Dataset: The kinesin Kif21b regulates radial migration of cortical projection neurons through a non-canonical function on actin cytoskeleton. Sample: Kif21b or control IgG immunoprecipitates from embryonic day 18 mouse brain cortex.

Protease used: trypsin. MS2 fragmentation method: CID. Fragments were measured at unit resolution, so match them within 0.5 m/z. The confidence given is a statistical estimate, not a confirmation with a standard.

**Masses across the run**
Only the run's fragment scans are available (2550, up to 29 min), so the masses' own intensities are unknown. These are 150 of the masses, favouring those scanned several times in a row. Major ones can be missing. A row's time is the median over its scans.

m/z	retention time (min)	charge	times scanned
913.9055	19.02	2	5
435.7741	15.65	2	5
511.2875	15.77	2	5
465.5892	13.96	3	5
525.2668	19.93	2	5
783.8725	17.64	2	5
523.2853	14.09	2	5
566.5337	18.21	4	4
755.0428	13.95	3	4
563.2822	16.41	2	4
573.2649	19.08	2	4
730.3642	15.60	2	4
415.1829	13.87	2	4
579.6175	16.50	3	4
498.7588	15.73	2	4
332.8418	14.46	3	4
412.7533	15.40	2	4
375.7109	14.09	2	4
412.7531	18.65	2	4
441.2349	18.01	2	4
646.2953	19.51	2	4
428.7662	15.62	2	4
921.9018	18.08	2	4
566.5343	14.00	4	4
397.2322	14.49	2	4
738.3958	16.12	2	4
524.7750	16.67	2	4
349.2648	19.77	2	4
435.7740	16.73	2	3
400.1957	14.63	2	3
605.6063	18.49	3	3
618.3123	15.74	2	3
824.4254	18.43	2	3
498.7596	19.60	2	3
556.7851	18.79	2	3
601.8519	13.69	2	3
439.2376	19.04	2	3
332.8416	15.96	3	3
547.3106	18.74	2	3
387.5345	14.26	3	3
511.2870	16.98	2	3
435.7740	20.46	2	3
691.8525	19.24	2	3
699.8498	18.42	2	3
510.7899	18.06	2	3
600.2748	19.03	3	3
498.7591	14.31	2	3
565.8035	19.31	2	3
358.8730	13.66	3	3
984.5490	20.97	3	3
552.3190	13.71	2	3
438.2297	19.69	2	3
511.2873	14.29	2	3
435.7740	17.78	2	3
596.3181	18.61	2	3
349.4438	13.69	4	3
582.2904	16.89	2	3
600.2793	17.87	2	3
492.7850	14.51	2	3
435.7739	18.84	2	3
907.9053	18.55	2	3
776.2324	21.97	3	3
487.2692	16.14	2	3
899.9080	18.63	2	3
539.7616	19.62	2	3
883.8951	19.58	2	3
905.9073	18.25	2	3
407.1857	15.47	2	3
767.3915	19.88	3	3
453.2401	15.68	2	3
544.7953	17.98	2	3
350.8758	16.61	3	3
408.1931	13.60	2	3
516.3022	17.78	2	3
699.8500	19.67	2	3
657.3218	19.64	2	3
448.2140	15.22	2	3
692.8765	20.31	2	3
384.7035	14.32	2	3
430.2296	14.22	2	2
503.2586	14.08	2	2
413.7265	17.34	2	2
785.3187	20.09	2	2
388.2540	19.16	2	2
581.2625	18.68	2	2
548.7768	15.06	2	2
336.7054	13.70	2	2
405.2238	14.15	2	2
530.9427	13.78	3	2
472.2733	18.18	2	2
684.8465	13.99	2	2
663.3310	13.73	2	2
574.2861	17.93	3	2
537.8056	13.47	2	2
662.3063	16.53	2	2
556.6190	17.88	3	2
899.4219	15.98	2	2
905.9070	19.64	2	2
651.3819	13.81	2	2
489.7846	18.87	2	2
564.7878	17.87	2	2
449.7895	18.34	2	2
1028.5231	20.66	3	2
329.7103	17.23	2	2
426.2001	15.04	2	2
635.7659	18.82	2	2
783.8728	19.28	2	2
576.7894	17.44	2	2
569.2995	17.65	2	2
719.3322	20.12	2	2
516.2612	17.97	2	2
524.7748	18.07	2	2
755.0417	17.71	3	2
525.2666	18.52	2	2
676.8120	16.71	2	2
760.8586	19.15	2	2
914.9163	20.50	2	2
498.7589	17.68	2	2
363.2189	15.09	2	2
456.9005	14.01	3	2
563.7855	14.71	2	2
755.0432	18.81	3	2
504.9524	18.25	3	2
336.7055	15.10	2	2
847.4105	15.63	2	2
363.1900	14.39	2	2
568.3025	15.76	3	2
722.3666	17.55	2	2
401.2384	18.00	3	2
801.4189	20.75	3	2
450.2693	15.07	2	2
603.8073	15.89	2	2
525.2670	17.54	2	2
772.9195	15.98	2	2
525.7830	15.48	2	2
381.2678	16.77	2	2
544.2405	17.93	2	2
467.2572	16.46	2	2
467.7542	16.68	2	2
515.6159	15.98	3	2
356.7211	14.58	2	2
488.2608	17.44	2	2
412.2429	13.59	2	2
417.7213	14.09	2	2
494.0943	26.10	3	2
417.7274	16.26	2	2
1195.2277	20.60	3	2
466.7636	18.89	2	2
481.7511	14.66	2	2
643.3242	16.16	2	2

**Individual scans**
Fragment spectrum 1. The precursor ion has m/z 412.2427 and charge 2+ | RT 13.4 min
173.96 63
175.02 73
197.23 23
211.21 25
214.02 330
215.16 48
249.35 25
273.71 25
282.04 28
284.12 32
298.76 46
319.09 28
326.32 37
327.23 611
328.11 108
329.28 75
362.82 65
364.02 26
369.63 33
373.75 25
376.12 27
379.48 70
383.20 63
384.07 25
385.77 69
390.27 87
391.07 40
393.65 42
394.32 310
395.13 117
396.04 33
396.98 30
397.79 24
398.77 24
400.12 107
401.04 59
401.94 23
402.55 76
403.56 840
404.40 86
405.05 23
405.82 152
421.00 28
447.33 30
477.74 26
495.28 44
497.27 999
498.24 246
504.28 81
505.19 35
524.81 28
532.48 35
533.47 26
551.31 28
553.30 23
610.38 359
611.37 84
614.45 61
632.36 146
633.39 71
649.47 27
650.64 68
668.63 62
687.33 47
Best hit: VNLPPQR [good]
From: Processing of 1, ribonuclease P/MRP family, (S. cerevisiae) (Pop1, Q8K205)
Interpreted peaks: 497.27 -> y4 | 403.56 -> p-H2O^2 | 327.23 -> b3 | 610.38 -> y5 | 214.02 -> b2 | 498.24 -> y4 M+1 | 632.36 -> b6-NH3 | 400.12 -> y3 | 611.37 -> y5 M+1 | 504.28 -> b5-NH3 | 175.02 -> y1 | 633.39 -> b6-NH3 M+1 | 505.19 -> b5-NH3 M+1 | 649.47 -> b6

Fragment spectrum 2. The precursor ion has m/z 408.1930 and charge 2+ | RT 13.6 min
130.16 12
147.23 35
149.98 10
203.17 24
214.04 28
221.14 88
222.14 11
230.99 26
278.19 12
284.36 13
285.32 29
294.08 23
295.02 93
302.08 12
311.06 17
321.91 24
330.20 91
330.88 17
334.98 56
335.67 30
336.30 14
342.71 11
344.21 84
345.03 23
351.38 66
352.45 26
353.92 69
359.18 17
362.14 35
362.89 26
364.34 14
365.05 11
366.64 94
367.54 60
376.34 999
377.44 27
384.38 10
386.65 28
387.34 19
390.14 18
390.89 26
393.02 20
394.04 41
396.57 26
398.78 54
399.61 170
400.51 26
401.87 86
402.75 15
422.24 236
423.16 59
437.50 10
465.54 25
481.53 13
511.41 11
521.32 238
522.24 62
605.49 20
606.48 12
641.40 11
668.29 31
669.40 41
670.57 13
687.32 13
Best hit: M[Oxidation]M[Oxidation]VAGFK [firm]
From: Heterogeneous nuclear ribonucleoprotein U (Hnrnpu, Q8VEK3)
Interpreted peaks: 376.34 -> b3-H2O | 521.32 -> y5 | 422.24 -> y4 | 295.02 -> b2 | 351.38 -> y3 | 423.16 -> y4 M+1 | 669.40 -> b6 | 394.04 -> b3 | 147.23 -> y1 | 668.29 -> y6 | 377.44 -> b3-H2O M+1 | 294.08 -> y2 | 670.57 -> b6 M+1

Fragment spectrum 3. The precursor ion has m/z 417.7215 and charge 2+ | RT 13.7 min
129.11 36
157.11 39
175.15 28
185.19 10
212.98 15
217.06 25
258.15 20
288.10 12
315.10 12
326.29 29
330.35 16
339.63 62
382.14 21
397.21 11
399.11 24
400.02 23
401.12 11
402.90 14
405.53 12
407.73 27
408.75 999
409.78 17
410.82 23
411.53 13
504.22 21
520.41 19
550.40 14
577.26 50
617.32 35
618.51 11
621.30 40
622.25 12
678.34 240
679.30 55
Best hit: GVTGPEFK [good]
From: Kinesin-like protein KIF21B (Kif21b, Q9QXL1)
Interpreted peaks: 408.75 -> p-H2O^2 | 678.34 -> y6 | 339.63 -> y6^2 | 679.30 -> y6 M+1 | 577.26 -> y5 | 157.11 -> b2 | 258.15 -> b3

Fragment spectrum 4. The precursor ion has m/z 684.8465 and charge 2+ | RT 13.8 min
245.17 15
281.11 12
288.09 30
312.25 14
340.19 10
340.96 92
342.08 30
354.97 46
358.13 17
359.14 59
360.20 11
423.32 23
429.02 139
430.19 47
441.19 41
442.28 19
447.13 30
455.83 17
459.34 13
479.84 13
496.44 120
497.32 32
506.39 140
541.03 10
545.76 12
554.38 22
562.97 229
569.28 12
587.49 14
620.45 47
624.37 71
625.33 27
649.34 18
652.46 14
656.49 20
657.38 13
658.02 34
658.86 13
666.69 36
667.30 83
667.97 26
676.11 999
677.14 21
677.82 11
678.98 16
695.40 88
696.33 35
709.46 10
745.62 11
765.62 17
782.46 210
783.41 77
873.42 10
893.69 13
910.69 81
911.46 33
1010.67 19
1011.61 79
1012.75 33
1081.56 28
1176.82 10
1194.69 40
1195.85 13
Best hit: EDITQSAQHALR [firm]
From: Interleukin enhancer-binding factor 3 (Ilf3, Q9Z1X4)
Interpreted peaks: 676.11 -> p-H2O^2 | 562.97 -> y10^2 | 782.46 -> y7 | 506.39 -> y9^2 | 496.44 -> y4 | 695.40 -> y6 | 910.69 -> y8 | 1011.61 -> y9 | 783.41 -> y7 M+1 | 624.37 -> y5 | 359.14 -> y3 | 620.45 -> y11^2 | 441.19 -> b4-H2O | 1194.69 -> b11 | 696.33 -> y6 M+1 | 1012.75 -> y9 M+1 | 497.32 -> y4 M+1 | 288.09 -> y2 | 1081.56 -> b10 | 625.33 -> y5 M+1 | 1195.85 -> b11 M+1 | 360.20 -> y3 M+1

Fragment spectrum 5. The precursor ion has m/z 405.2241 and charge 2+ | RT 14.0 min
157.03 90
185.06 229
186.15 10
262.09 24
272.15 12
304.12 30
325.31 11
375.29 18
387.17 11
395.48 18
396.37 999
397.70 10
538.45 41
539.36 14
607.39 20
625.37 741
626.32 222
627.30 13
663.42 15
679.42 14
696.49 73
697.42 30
Best hit: LASYLDK [firm]
From: Keratin, type I cytoskeletal 10 (KRT10, P13645, Homo sapiens) (or a close relative), a common contaminant
Interpreted peaks: 396.37 -> p-H2O^2 | 625.37 -> y5 | 185.06 -> b2 | 626.32 -> y5 M+1 | 157.03 -> a2 | 696.49 -> y6 | 538.45 -> y4 | 304.12 -> y5-H2O^2 | 697.42 -> y6 M+1 | 262.09 -> y2 | 607.39 -> y5-H2O | 375.29 -> y3 | 663.42 -> b6 | 539.36 -> y4 M+1

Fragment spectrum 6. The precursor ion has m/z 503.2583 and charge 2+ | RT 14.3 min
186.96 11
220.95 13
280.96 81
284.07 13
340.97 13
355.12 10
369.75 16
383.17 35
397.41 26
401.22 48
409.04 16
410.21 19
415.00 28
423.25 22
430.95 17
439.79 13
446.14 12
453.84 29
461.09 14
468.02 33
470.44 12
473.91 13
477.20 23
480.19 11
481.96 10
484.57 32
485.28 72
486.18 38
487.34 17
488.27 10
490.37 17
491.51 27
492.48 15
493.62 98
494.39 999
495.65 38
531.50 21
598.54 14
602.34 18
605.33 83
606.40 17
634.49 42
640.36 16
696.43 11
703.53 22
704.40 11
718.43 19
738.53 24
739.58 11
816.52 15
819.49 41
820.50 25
Best hit: ADTIDTIEK [firm]
From: Ubiquitin carboxyl-terminal hydrolase 15 (Usp15, Q8R5H1)
Interpreted peaks: 494.39 -> p-H2O^2 | 605.33 -> y5 | 401.22 -> b4 | 819.49 -> y7 | 383.17 -> b4-H2O | 468.02 -> y8^2 | 820.50 -> y7 M+1 | 606.40 -> y5 M+1

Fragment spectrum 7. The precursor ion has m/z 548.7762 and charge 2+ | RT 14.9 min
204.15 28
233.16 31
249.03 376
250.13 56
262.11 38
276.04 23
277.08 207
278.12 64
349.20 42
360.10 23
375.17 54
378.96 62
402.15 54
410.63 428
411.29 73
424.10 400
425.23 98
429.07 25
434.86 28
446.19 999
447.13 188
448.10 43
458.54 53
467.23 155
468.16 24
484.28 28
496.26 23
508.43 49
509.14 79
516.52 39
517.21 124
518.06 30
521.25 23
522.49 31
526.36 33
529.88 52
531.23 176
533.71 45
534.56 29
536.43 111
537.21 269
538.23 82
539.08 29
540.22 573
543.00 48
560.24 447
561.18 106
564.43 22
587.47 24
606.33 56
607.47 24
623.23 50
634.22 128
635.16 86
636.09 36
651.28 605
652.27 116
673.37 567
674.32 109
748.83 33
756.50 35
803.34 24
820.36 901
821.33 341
Best hit: YIM[Oxidation]LNPSSR [firm]
From: DNA topoisomerase 1 (Top1, Q04750)
Interpreted peaks: 446.19 -> y4 | 820.36 -> y7 | 651.28 -> b5 | 540.22 -> p-H2O^2 | 673.37 -> y6 | 560.24 -> y5 | 410.63 -> y7^2 | 424.10 -> b3 | 249.03 -> a2 | 821.33 -> y7 M+1 | 537.21 -> b4 | 277.08 -> b2 | 447.13 -> y4 M+1 | 467.23 -> y8^2 | 634.22 -> b5-NH3 | 652.27 -> b5 M+1 | 674.32 -> y6 M+1 | 561.18 -> y5 M+1 | 425.23 -> b3 M+1 | 538.23 -> b4 M+1 | 349.20 -> y3 | 262.11 -> y2 | 803.34 -> y7-NH3

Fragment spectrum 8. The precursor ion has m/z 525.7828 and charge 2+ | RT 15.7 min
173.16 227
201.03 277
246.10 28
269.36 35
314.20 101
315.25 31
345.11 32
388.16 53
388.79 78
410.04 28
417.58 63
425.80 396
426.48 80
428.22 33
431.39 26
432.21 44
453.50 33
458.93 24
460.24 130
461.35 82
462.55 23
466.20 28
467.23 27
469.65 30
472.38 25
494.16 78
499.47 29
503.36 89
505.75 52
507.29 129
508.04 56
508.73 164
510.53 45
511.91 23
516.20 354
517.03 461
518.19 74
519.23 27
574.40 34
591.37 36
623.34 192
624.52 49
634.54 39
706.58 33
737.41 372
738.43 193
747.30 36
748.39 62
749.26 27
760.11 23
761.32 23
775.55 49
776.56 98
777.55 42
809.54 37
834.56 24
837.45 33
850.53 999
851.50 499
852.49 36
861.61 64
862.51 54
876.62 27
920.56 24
Best hit: TVINYDVAR [firm]
From: ATP-dependent RNA helicase DDX42 (Ddx42, Q810A7)
Interpreted peaks: 850.53 -> y7 | 851.50 -> y7 M+1 | 517.03 -> p-H2O^2 | 425.80 -> y7^2 | 737.41 -> y6 | 201.03 -> b2 | 173.16 -> a2 | 738.43 -> y6 M+1 | 623.34 -> y5 | 460.24 -> y4 | 314.20 -> b3 | 624.52 -> y5 M+1 | 591.37 -> b5 | 428.22 -> b4 | 246.10 -> y2

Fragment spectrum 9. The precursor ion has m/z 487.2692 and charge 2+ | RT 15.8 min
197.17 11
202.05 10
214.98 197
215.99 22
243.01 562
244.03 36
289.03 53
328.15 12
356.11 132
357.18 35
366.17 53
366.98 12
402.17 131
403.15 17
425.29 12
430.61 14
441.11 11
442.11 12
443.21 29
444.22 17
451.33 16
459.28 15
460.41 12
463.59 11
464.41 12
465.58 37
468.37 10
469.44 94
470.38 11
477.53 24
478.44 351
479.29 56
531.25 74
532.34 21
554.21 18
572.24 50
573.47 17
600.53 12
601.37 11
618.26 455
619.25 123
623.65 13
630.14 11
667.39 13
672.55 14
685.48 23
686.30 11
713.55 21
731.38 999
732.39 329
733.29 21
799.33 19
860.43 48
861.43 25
Best hit: IEISELNR [firm]
From: Keratin, type II cytoskeletal 1 (KRT1, P04264, Homo sapiens) (or a close relative), a common contaminant
Interpreted peaks: 731.38 -> y6 | 243.01 -> b2 | 618.26 -> y5 | 478.44 -> p-H2O^2 | 732.39 -> y6 M+1 | 214.98 -> a2 | 356.11 -> b3 | 402.17 -> y3 | 619.25 -> y5 M+1 | 531.25 -> y4 | 366.17 -> y6^2 | 289.03 -> y2 | 572.24 -> b5 | 860.43 -> y7 | 357.18 -> b3 M+1 | 443.21 -> b4 | 861.43 -> y7 M+1 | 685.48 -> b6 | 532.34 -> y4 M+1 | 403.15 -> y3 M+1 | 686.30 -> b6 M+1

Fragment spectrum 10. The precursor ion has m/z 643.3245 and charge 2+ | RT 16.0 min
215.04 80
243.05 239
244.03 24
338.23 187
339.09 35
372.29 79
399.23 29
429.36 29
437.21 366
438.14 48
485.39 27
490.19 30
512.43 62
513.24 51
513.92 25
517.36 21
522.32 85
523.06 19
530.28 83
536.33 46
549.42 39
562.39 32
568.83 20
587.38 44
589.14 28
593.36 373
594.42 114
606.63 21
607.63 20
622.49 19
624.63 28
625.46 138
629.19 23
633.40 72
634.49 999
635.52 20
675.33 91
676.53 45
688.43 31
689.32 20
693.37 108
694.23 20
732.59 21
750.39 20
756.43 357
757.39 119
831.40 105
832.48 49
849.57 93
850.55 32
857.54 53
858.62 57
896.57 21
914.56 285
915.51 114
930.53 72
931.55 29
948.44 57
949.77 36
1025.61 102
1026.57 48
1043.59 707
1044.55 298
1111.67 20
Best hit: IEEGTYGVVYR [firm]
From: Cyclin-dependent kinase 11B (Cdk11b, P24788)
Interpreted peaks: 634.49 -> p-H2O^2 | 1043.59 -> y9 | 593.36 -> y5 | 437.21 -> y3 | 756.43 -> y6 | 1044.55 -> y9 M+1 | 914.56 -> y8 | 243.05 -> b2 | 338.23 -> y2 | 757.39 -> y6 M+1 | 915.51 -> y8 M+1 | 594.42 -> y5 M+1 | 693.37 -> b6 | 831.40 -> b8-H2O | 1025.61 -> y9-H2O | 849.57 -> b8 | 675.33 -> b6-H2O | 522.32 -> y9^2 | 530.28 -> b5 | 215.04 -> a2 | 372.29 -> b3 | 930.53 -> b9-H2O | 948.44 -> b9 | 857.54 -> y7 | 832.48 -> b8-H2O M+1 | 438.14 -> y3 M+1 | 536.33 -> y4 | 676.53 -> b6-H2O M+1 | 850.55 -> b8 M+1 | 931.55 -> b9-H2O M+1 | 896.57 -> y8-H2O | 750.39 -> b7 | 694.23 -> b6 M+1 | 1111.67 -> b10

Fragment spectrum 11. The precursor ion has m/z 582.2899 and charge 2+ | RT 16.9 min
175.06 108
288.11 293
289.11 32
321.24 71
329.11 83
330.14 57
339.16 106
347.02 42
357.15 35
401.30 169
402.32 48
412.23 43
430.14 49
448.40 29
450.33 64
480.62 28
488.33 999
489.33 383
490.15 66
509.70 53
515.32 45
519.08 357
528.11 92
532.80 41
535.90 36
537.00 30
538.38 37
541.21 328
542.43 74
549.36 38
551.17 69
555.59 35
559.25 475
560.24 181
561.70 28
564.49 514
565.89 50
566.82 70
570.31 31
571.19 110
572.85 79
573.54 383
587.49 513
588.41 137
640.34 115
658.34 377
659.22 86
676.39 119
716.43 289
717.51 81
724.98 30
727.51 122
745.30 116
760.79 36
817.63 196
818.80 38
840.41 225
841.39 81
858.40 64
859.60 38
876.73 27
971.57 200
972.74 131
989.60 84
Best hit: EGC[Carbamidomethyl]TEVSLLR [firm]
From: Heterogeneous nuclear ribonucleoprotein U-like protein 2 (Hnrnpul2, Q00PI9)
Interpreted peaks: 488.33 -> y4 | 587.49 -> y5 | 559.25 -> b5-H2O | 573.54 -> p-H2O^2 | 489.33 -> y4 M+1 | 658.34 -> b6-H2O | 288.11 -> y2 | 716.43 -> y6 | 971.57 -> b9-H2O | 817.63 -> y7 | 560.24 -> b5-H2O M+1 | 401.30 -> y3 | 588.41 -> y5 M+1 | 972.74 -> b9-H2O M+1 | 676.39 -> b6 | 745.30 -> b7-H2O | 175.06 -> y1 | 659.22 -> b6-H2O M+1 | 989.60 -> b9 | 329.11 -> b3-H2O | 717.51 -> y6 M+1 | 858.40 -> b8-H2O | 430.14 -> b4-H2O | 402.32 -> y3 M+1 | 347.02 -> b3 | 818.80 -> y7 M+1 | 570.31 -> y5-NH3

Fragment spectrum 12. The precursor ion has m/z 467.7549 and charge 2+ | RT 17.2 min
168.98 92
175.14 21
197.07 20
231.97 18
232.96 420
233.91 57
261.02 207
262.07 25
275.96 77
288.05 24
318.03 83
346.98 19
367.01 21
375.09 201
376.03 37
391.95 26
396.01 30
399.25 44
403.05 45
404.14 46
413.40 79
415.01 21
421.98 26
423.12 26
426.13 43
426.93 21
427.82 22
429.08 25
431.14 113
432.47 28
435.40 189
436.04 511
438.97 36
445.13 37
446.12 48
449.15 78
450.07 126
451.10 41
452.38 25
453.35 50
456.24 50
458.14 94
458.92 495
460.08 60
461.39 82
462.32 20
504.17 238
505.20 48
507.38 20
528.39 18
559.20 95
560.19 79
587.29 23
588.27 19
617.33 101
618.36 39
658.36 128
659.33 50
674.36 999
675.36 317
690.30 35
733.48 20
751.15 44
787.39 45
Best hit: M[Oxidation]IGLESLR [firm]
From: Volume-regulated anion channel subunit LRRC8D (Lrrc8d, Q8BGR2)
Interpreted peaks: 674.36 -> y6 | 458.92 -> p-H2O^2 | 232.96 -> a2 | 675.36 -> y6 M+1 | 504.17 -> y4 | 261.02 -> b2 | 375.09 -> y3 | 431.14 -> b4 | 617.33 -> y5 | 318.03 -> b3 | 560.19 -> b5 | 505.20 -> y4 M+1 | 787.39 -> y7 | 618.36 -> y5 M+1 | 376.03 -> y3 M+1 | 288.05 -> y2 | 175.14 -> y1

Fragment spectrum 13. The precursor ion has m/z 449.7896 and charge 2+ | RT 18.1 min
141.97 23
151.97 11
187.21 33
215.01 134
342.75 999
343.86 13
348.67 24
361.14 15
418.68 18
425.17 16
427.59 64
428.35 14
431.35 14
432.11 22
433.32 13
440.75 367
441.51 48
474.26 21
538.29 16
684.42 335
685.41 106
Best hit: LTPLLSVR [good]
From: Serrate RNA effector molecule homolog (Srrt, Q99MR6)
Interpreted peaks: 342.75 -> y6^2 | 440.75 -> p-H2O^2 | 684.42 -> y6 | 215.01 -> b2 | 685.41 -> y6 M+1 | 187.21 -> a2 | 474.26 -> y4 | 425.17 -> b4 | 538.29 -> b5 | 361.14 -> y3

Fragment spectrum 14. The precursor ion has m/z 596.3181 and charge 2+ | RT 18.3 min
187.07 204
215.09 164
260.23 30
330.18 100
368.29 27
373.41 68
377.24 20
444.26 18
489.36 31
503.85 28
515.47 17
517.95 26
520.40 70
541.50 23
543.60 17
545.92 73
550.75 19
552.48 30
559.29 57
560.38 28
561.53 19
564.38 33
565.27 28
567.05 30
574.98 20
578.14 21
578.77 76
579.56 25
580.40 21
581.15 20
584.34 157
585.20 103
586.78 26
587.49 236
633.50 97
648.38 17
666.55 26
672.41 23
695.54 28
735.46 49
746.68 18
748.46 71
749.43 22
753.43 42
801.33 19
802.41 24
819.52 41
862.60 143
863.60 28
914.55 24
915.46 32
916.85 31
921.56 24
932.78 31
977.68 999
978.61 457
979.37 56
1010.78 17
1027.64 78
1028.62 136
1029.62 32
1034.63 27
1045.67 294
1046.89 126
Best hit: TLDNDIM[Oxidation]LIK [firm]
From: Trypsin (P00761, Sus scrofa), a common contaminant
Interpreted peaks: 977.68 -> y8 | 978.61 -> y8 M+1 | 1045.67 -> b9 | 587.49 -> p-H2O^2 | 187.07 -> a2 | 215.09 -> b2 | 862.60 -> y7 | 1028.62 -> b9-NH3 | 330.18 -> b3 | 633.50 -> y5 | 1027.64 -> b9-H2O | 545.92 -> y9^2 | 748.46 -> y6 | 520.40 -> y4 | 373.41 -> y3 | 559.29 -> b5 | 819.52 -> b7 | 1029.62 -> b9-NH3 M+1 | 915.46 -> b8-NH3 | 489.36 -> y8^2 | 260.23 -> y2 | 560.38 -> b5 M+1 | 863.60 -> y7 M+1 | 802.41 -> b7-NH3 | 914.55 -> b8-H2O | 672.41 -> b6 | 749.43 -> y6 M+1 | 444.26 -> b4

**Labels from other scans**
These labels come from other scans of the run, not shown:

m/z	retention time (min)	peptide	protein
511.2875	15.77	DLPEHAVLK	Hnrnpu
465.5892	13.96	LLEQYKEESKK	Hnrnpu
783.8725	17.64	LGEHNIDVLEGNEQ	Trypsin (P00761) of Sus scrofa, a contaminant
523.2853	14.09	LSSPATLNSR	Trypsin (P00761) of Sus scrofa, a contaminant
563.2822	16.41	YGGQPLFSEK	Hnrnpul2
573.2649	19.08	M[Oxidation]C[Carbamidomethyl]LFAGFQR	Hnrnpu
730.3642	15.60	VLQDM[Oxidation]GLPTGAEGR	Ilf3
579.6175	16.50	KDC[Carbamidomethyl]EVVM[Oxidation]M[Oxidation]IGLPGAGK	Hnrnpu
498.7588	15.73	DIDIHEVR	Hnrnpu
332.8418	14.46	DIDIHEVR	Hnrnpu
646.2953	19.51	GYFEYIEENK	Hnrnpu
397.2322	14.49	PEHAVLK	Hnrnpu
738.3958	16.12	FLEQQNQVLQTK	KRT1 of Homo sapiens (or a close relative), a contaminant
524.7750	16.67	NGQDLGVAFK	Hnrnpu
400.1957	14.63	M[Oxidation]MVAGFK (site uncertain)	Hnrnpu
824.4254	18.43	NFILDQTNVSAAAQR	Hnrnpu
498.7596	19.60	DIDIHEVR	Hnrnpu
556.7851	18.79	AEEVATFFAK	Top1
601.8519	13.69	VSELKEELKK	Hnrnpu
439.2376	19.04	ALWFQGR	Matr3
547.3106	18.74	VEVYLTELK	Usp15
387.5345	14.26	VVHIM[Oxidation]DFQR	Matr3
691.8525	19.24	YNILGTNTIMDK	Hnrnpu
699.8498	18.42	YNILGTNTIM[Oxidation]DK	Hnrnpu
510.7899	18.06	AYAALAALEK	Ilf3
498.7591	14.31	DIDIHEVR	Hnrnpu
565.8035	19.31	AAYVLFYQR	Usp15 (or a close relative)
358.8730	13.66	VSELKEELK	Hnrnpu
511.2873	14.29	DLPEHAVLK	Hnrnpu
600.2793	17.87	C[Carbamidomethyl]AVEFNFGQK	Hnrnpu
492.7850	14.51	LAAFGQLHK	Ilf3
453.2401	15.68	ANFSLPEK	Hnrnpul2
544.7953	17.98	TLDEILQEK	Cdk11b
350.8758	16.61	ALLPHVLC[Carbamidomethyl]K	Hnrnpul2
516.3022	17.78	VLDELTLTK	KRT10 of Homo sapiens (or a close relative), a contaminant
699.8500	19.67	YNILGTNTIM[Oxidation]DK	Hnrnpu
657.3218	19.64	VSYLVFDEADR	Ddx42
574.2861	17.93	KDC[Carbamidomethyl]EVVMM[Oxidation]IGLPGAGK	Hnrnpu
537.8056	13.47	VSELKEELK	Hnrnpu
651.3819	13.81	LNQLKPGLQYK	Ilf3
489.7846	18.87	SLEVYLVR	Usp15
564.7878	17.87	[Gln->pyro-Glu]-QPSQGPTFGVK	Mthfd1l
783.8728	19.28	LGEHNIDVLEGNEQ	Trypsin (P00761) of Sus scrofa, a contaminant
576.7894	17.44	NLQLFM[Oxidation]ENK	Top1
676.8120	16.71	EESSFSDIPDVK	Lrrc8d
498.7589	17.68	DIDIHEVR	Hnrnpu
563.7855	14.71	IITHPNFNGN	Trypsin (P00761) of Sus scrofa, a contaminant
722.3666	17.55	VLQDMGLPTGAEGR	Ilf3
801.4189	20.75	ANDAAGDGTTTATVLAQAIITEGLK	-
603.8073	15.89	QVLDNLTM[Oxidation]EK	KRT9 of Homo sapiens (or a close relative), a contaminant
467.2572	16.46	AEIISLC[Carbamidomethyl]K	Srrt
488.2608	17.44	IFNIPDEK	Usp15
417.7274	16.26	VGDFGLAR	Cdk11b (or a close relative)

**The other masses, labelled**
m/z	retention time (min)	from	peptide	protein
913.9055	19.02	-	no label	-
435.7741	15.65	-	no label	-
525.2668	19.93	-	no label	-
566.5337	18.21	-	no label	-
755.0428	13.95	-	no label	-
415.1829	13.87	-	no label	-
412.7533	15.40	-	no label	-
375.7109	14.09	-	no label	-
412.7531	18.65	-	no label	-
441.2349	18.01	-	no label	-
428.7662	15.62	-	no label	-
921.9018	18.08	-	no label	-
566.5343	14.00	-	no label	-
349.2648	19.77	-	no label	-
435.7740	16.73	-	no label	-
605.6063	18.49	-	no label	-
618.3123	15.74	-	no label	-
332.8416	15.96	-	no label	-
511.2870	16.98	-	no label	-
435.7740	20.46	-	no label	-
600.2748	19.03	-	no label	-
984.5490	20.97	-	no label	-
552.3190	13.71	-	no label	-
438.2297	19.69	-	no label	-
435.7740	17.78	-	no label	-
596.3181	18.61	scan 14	TLDNDIM[Oxidation]LIK	Trypsin (P00761) of Sus scrofa, a contaminant
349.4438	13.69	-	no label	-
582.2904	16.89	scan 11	EGC[Carbamidomethyl]TEVSLLR	Hnrnpul2
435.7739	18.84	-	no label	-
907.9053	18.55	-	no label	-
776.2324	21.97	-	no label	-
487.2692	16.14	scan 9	IEISELNR	KRT1 of Homo sapiens (or a close relative), a contaminant
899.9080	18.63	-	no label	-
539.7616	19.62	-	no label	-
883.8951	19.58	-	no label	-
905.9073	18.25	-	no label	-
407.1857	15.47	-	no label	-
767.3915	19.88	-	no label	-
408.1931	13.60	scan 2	M[Oxidation]M[Oxidation]VAGFK	Hnrnpu
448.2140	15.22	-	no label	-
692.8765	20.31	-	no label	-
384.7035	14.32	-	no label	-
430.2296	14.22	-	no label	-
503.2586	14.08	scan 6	ADTIDTIEK	Usp15
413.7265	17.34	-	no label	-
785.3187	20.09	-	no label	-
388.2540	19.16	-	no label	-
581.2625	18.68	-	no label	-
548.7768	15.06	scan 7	YIM[Oxidation]LNPSSR	Top1
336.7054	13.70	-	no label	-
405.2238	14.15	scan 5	LASYLDK	KRT10 of Homo sapiens (or a close relative), a contaminant
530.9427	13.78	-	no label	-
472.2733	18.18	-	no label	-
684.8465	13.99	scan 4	EDITQSAQHALR	Ilf3
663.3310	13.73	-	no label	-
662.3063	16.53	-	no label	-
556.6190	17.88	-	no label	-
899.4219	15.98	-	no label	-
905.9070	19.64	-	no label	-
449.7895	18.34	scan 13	LTPLLSVR	Srrt
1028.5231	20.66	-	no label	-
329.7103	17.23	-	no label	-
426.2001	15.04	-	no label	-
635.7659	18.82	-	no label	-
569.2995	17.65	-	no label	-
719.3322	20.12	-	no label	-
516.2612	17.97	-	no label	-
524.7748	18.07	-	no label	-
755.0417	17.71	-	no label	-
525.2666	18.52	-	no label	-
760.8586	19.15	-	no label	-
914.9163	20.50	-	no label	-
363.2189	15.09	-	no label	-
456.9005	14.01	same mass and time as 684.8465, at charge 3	EDITQSAQHALR	Ilf3
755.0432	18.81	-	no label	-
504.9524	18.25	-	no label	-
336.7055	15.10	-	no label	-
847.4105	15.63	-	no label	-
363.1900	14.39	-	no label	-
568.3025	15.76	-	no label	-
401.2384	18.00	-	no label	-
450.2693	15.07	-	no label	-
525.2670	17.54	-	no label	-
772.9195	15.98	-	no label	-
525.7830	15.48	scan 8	TVINYDVAR	Ddx42
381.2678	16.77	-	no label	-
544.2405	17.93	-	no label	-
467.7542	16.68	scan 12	M[Oxidation]IGLESLR	Lrrc8d
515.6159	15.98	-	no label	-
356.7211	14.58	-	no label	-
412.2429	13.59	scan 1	VNLPPQR	Pop1
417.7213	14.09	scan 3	GVTGPEFK	Kif21b
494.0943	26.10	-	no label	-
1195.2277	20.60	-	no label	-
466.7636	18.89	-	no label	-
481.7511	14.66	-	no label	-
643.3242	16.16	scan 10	IEEGTYGVVYR	Cdk11b

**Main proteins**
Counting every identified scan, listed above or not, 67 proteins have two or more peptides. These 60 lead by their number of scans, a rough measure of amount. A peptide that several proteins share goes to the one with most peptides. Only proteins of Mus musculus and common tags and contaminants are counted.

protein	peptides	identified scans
Heterogeneous nuclear ribonucleoprotein U (Hnrnpu, Q8VEK3)	42	131
Trypsin (P00761, Sus scrofa), a common contaminant	21	59
Ubiquitin carboxyl-terminal hydrolase 15 (Usp15, Q8R5H1)	29	47
Interleukin enhancer-binding factor 3 (Ilf3, Q9Z1X4)	18	40
Kinesin-like protein KIF21B (Kif21b, Q9QXL1)	23	33
Heterogeneous nuclear ribonucleoprotein U-like protein 2 (Hnrnpul2, Q00PI9)	18	33
Keratin, type II cytoskeletal 1 (KRT1, P04264, Homo sapiens), a common contaminant	19	31
ATP-dependent RNA helicase DDX42 (Ddx42, Q810A7)	20	30
DNA topoisomerase 1 (Top1, Q04750)	16	30
Matrin-3 (Matr3, Q8K310)	16	28
Exosome RNA helicase MTR4 (Mtrex, Q9CZU3)	15	21
Serine/threonine-protein kinase TAO1 (Taok1, Q5F2E8)	15	20
Cyclin-dependent kinase 11B (Cdk11b, P24788)	13	18
DNA topoisomerase 2-alpha (Top2a, Q01320)	16	17
Keratin, type I cytoskeletal 10 (KRT10, P13645, Homo sapiens), a common contaminant	13	17
Probable RNA-binding protein 19 (Rbm19, Q8R3C6)	12	15
U4/U6.U5 tri-snRNP-associated protein 1 (Sart1, Q9Z315)	13	13
Staphylococcal nuclease domain-containing protein 1 (Snd1, Q78PY7)	12	13
26S proteasome non-ATPase regulatory subunit 1 (Psmd1, Q3TXS7)	11	13
DNA replication licensing factor MCM2 (Mcm2, P97310)	10	13
Keratin, type I cytoskeletal 9 (KRT9, P35527, Homo sapiens), a common contaminant	8	13
Serrate RNA effector molecule homolog (Srrt, Q99MR6)	9	10
Keratin, type II cytoskeletal 2 epidermal (KRT2, P35908, Homo sapiens), a common contaminant	9	10
RNA-binding protein 15 (Rbm15, Q0VBL3)	9	9
ATP-dependent RNA helicase DHX15 (Dhx15, O35286)	8	9
Transcription initiation factor TFIID subunit 2 (Taf2, Q8C176)	6	7
Processing of 1, ribonuclease P/MRP family, (S. cerevisiae) (Pop1, Q8K205)	5	7
Pre-rRNA-processing protein TSR1 homolog (Tsr1, Q5SWD9)	4	7
Putative RNA-binding protein 15B (Rbm15b, Q6PHZ5)	5	6
Transcription intermediary factor 1-beta (Trim28, Q62318)	5	6
Volume-regulated anion channel subunit LRRC8D (Lrrc8d, Q8BGR2)	5	5
ATP-dependent RNA helicase DDX24 (Ddx24, Q9ESV0)	5	5
Splicing factor 3B subunit 1 (Sf3b1, Q99NB9)	5	5
Splicing factor 3B subunit 3 (Sf3b3, Q921M3)	5	5
Hexokinase-1 (Hk1, P17710)	5	5
Keratin, type II cytoskeletal 5 (KRT5, P13647, Homo sapiens), a common contaminant	5	5
Ubiquitin carboxyl-terminal hydrolase 4 (Usp4, P35123)	4	5
Diacylglycerol kinase zeta (Dgkz, Q80UP3)	4	4
Monofunctional C1-tetrahydrofolate synthase, mitochondrial (Mthfd1l, Q3V3R1)	4	4
Pre-mRNA-processing factor 40 homolog A (Prpf40a, Q9R1C7)	4	4
Splicing factor, proline- and glutamine-rich (Sfpq, Q8VIJ6)	4	4
YTH domain-containing protein 1 (Ythdc1, E9Q5K9)	3	4
Constitutive coactivator of PPAR-gamma-like protein 1 (FAM120A, Q6A0A9)	3	3
Inner nuclear membrane protein Man1 (Lemd3, Q9WU40)	3	3
ATP-dependent RNA helicase DHX30 (Dhx30, Q99PU8)	3	3
E3 SUMO-protein ligase RanBP2 (Ranbp2, Q9ERU9)	3	3
Serine/threonine-protein phosphatase 1 regulatory subunit 10 (Ppp1r10, Q80W00)	3	3
tRNA (34-2'-O)-methyltransferase regulator WDR6 (Wdr6, Q99ME2)	3	3
Keratin, type I cytoskeletal 14 (KRT14, P02533, Homo sapiens), a common contaminant	3	3
Isoform 2 of Interleukin enhancer-binding factor 3 (Ilf3, Q9Z1X4-2) (or a close relative)	2	3
Pre-mRNA-splicing factor CWC22 homolog (Cwc22, Q8C5N3)	2	2
DNA damage-binding protein 1 (Ddb1, Q3U1J4)	2	2
Probable ATP-dependent RNA helicase DDX10 (Ddx10, Q80Y44)	2	2
Plectin (Plec, Q9QXS1)	2	2
Elongation factor 1-alpha 1 (Eef1a1, P10126) (or a close relative)	2	2
UDP-N-acetylglucosamine--peptide N-acetylglucosaminyltransferase 110 kDa subunit (Ogt, Q8CGY8)	2	2
General transcription factor 3C polypeptide 2 (Gtf3c2, Q8BL74)	2	2
Scaffold attachment factor B1 (Safb, D3YXK2)	2	2
ATP-dependent RNA helicase DDX1 (Ddx1, Q91VR5)	2	2
Nucleolin (Ncl, P09405)	2	2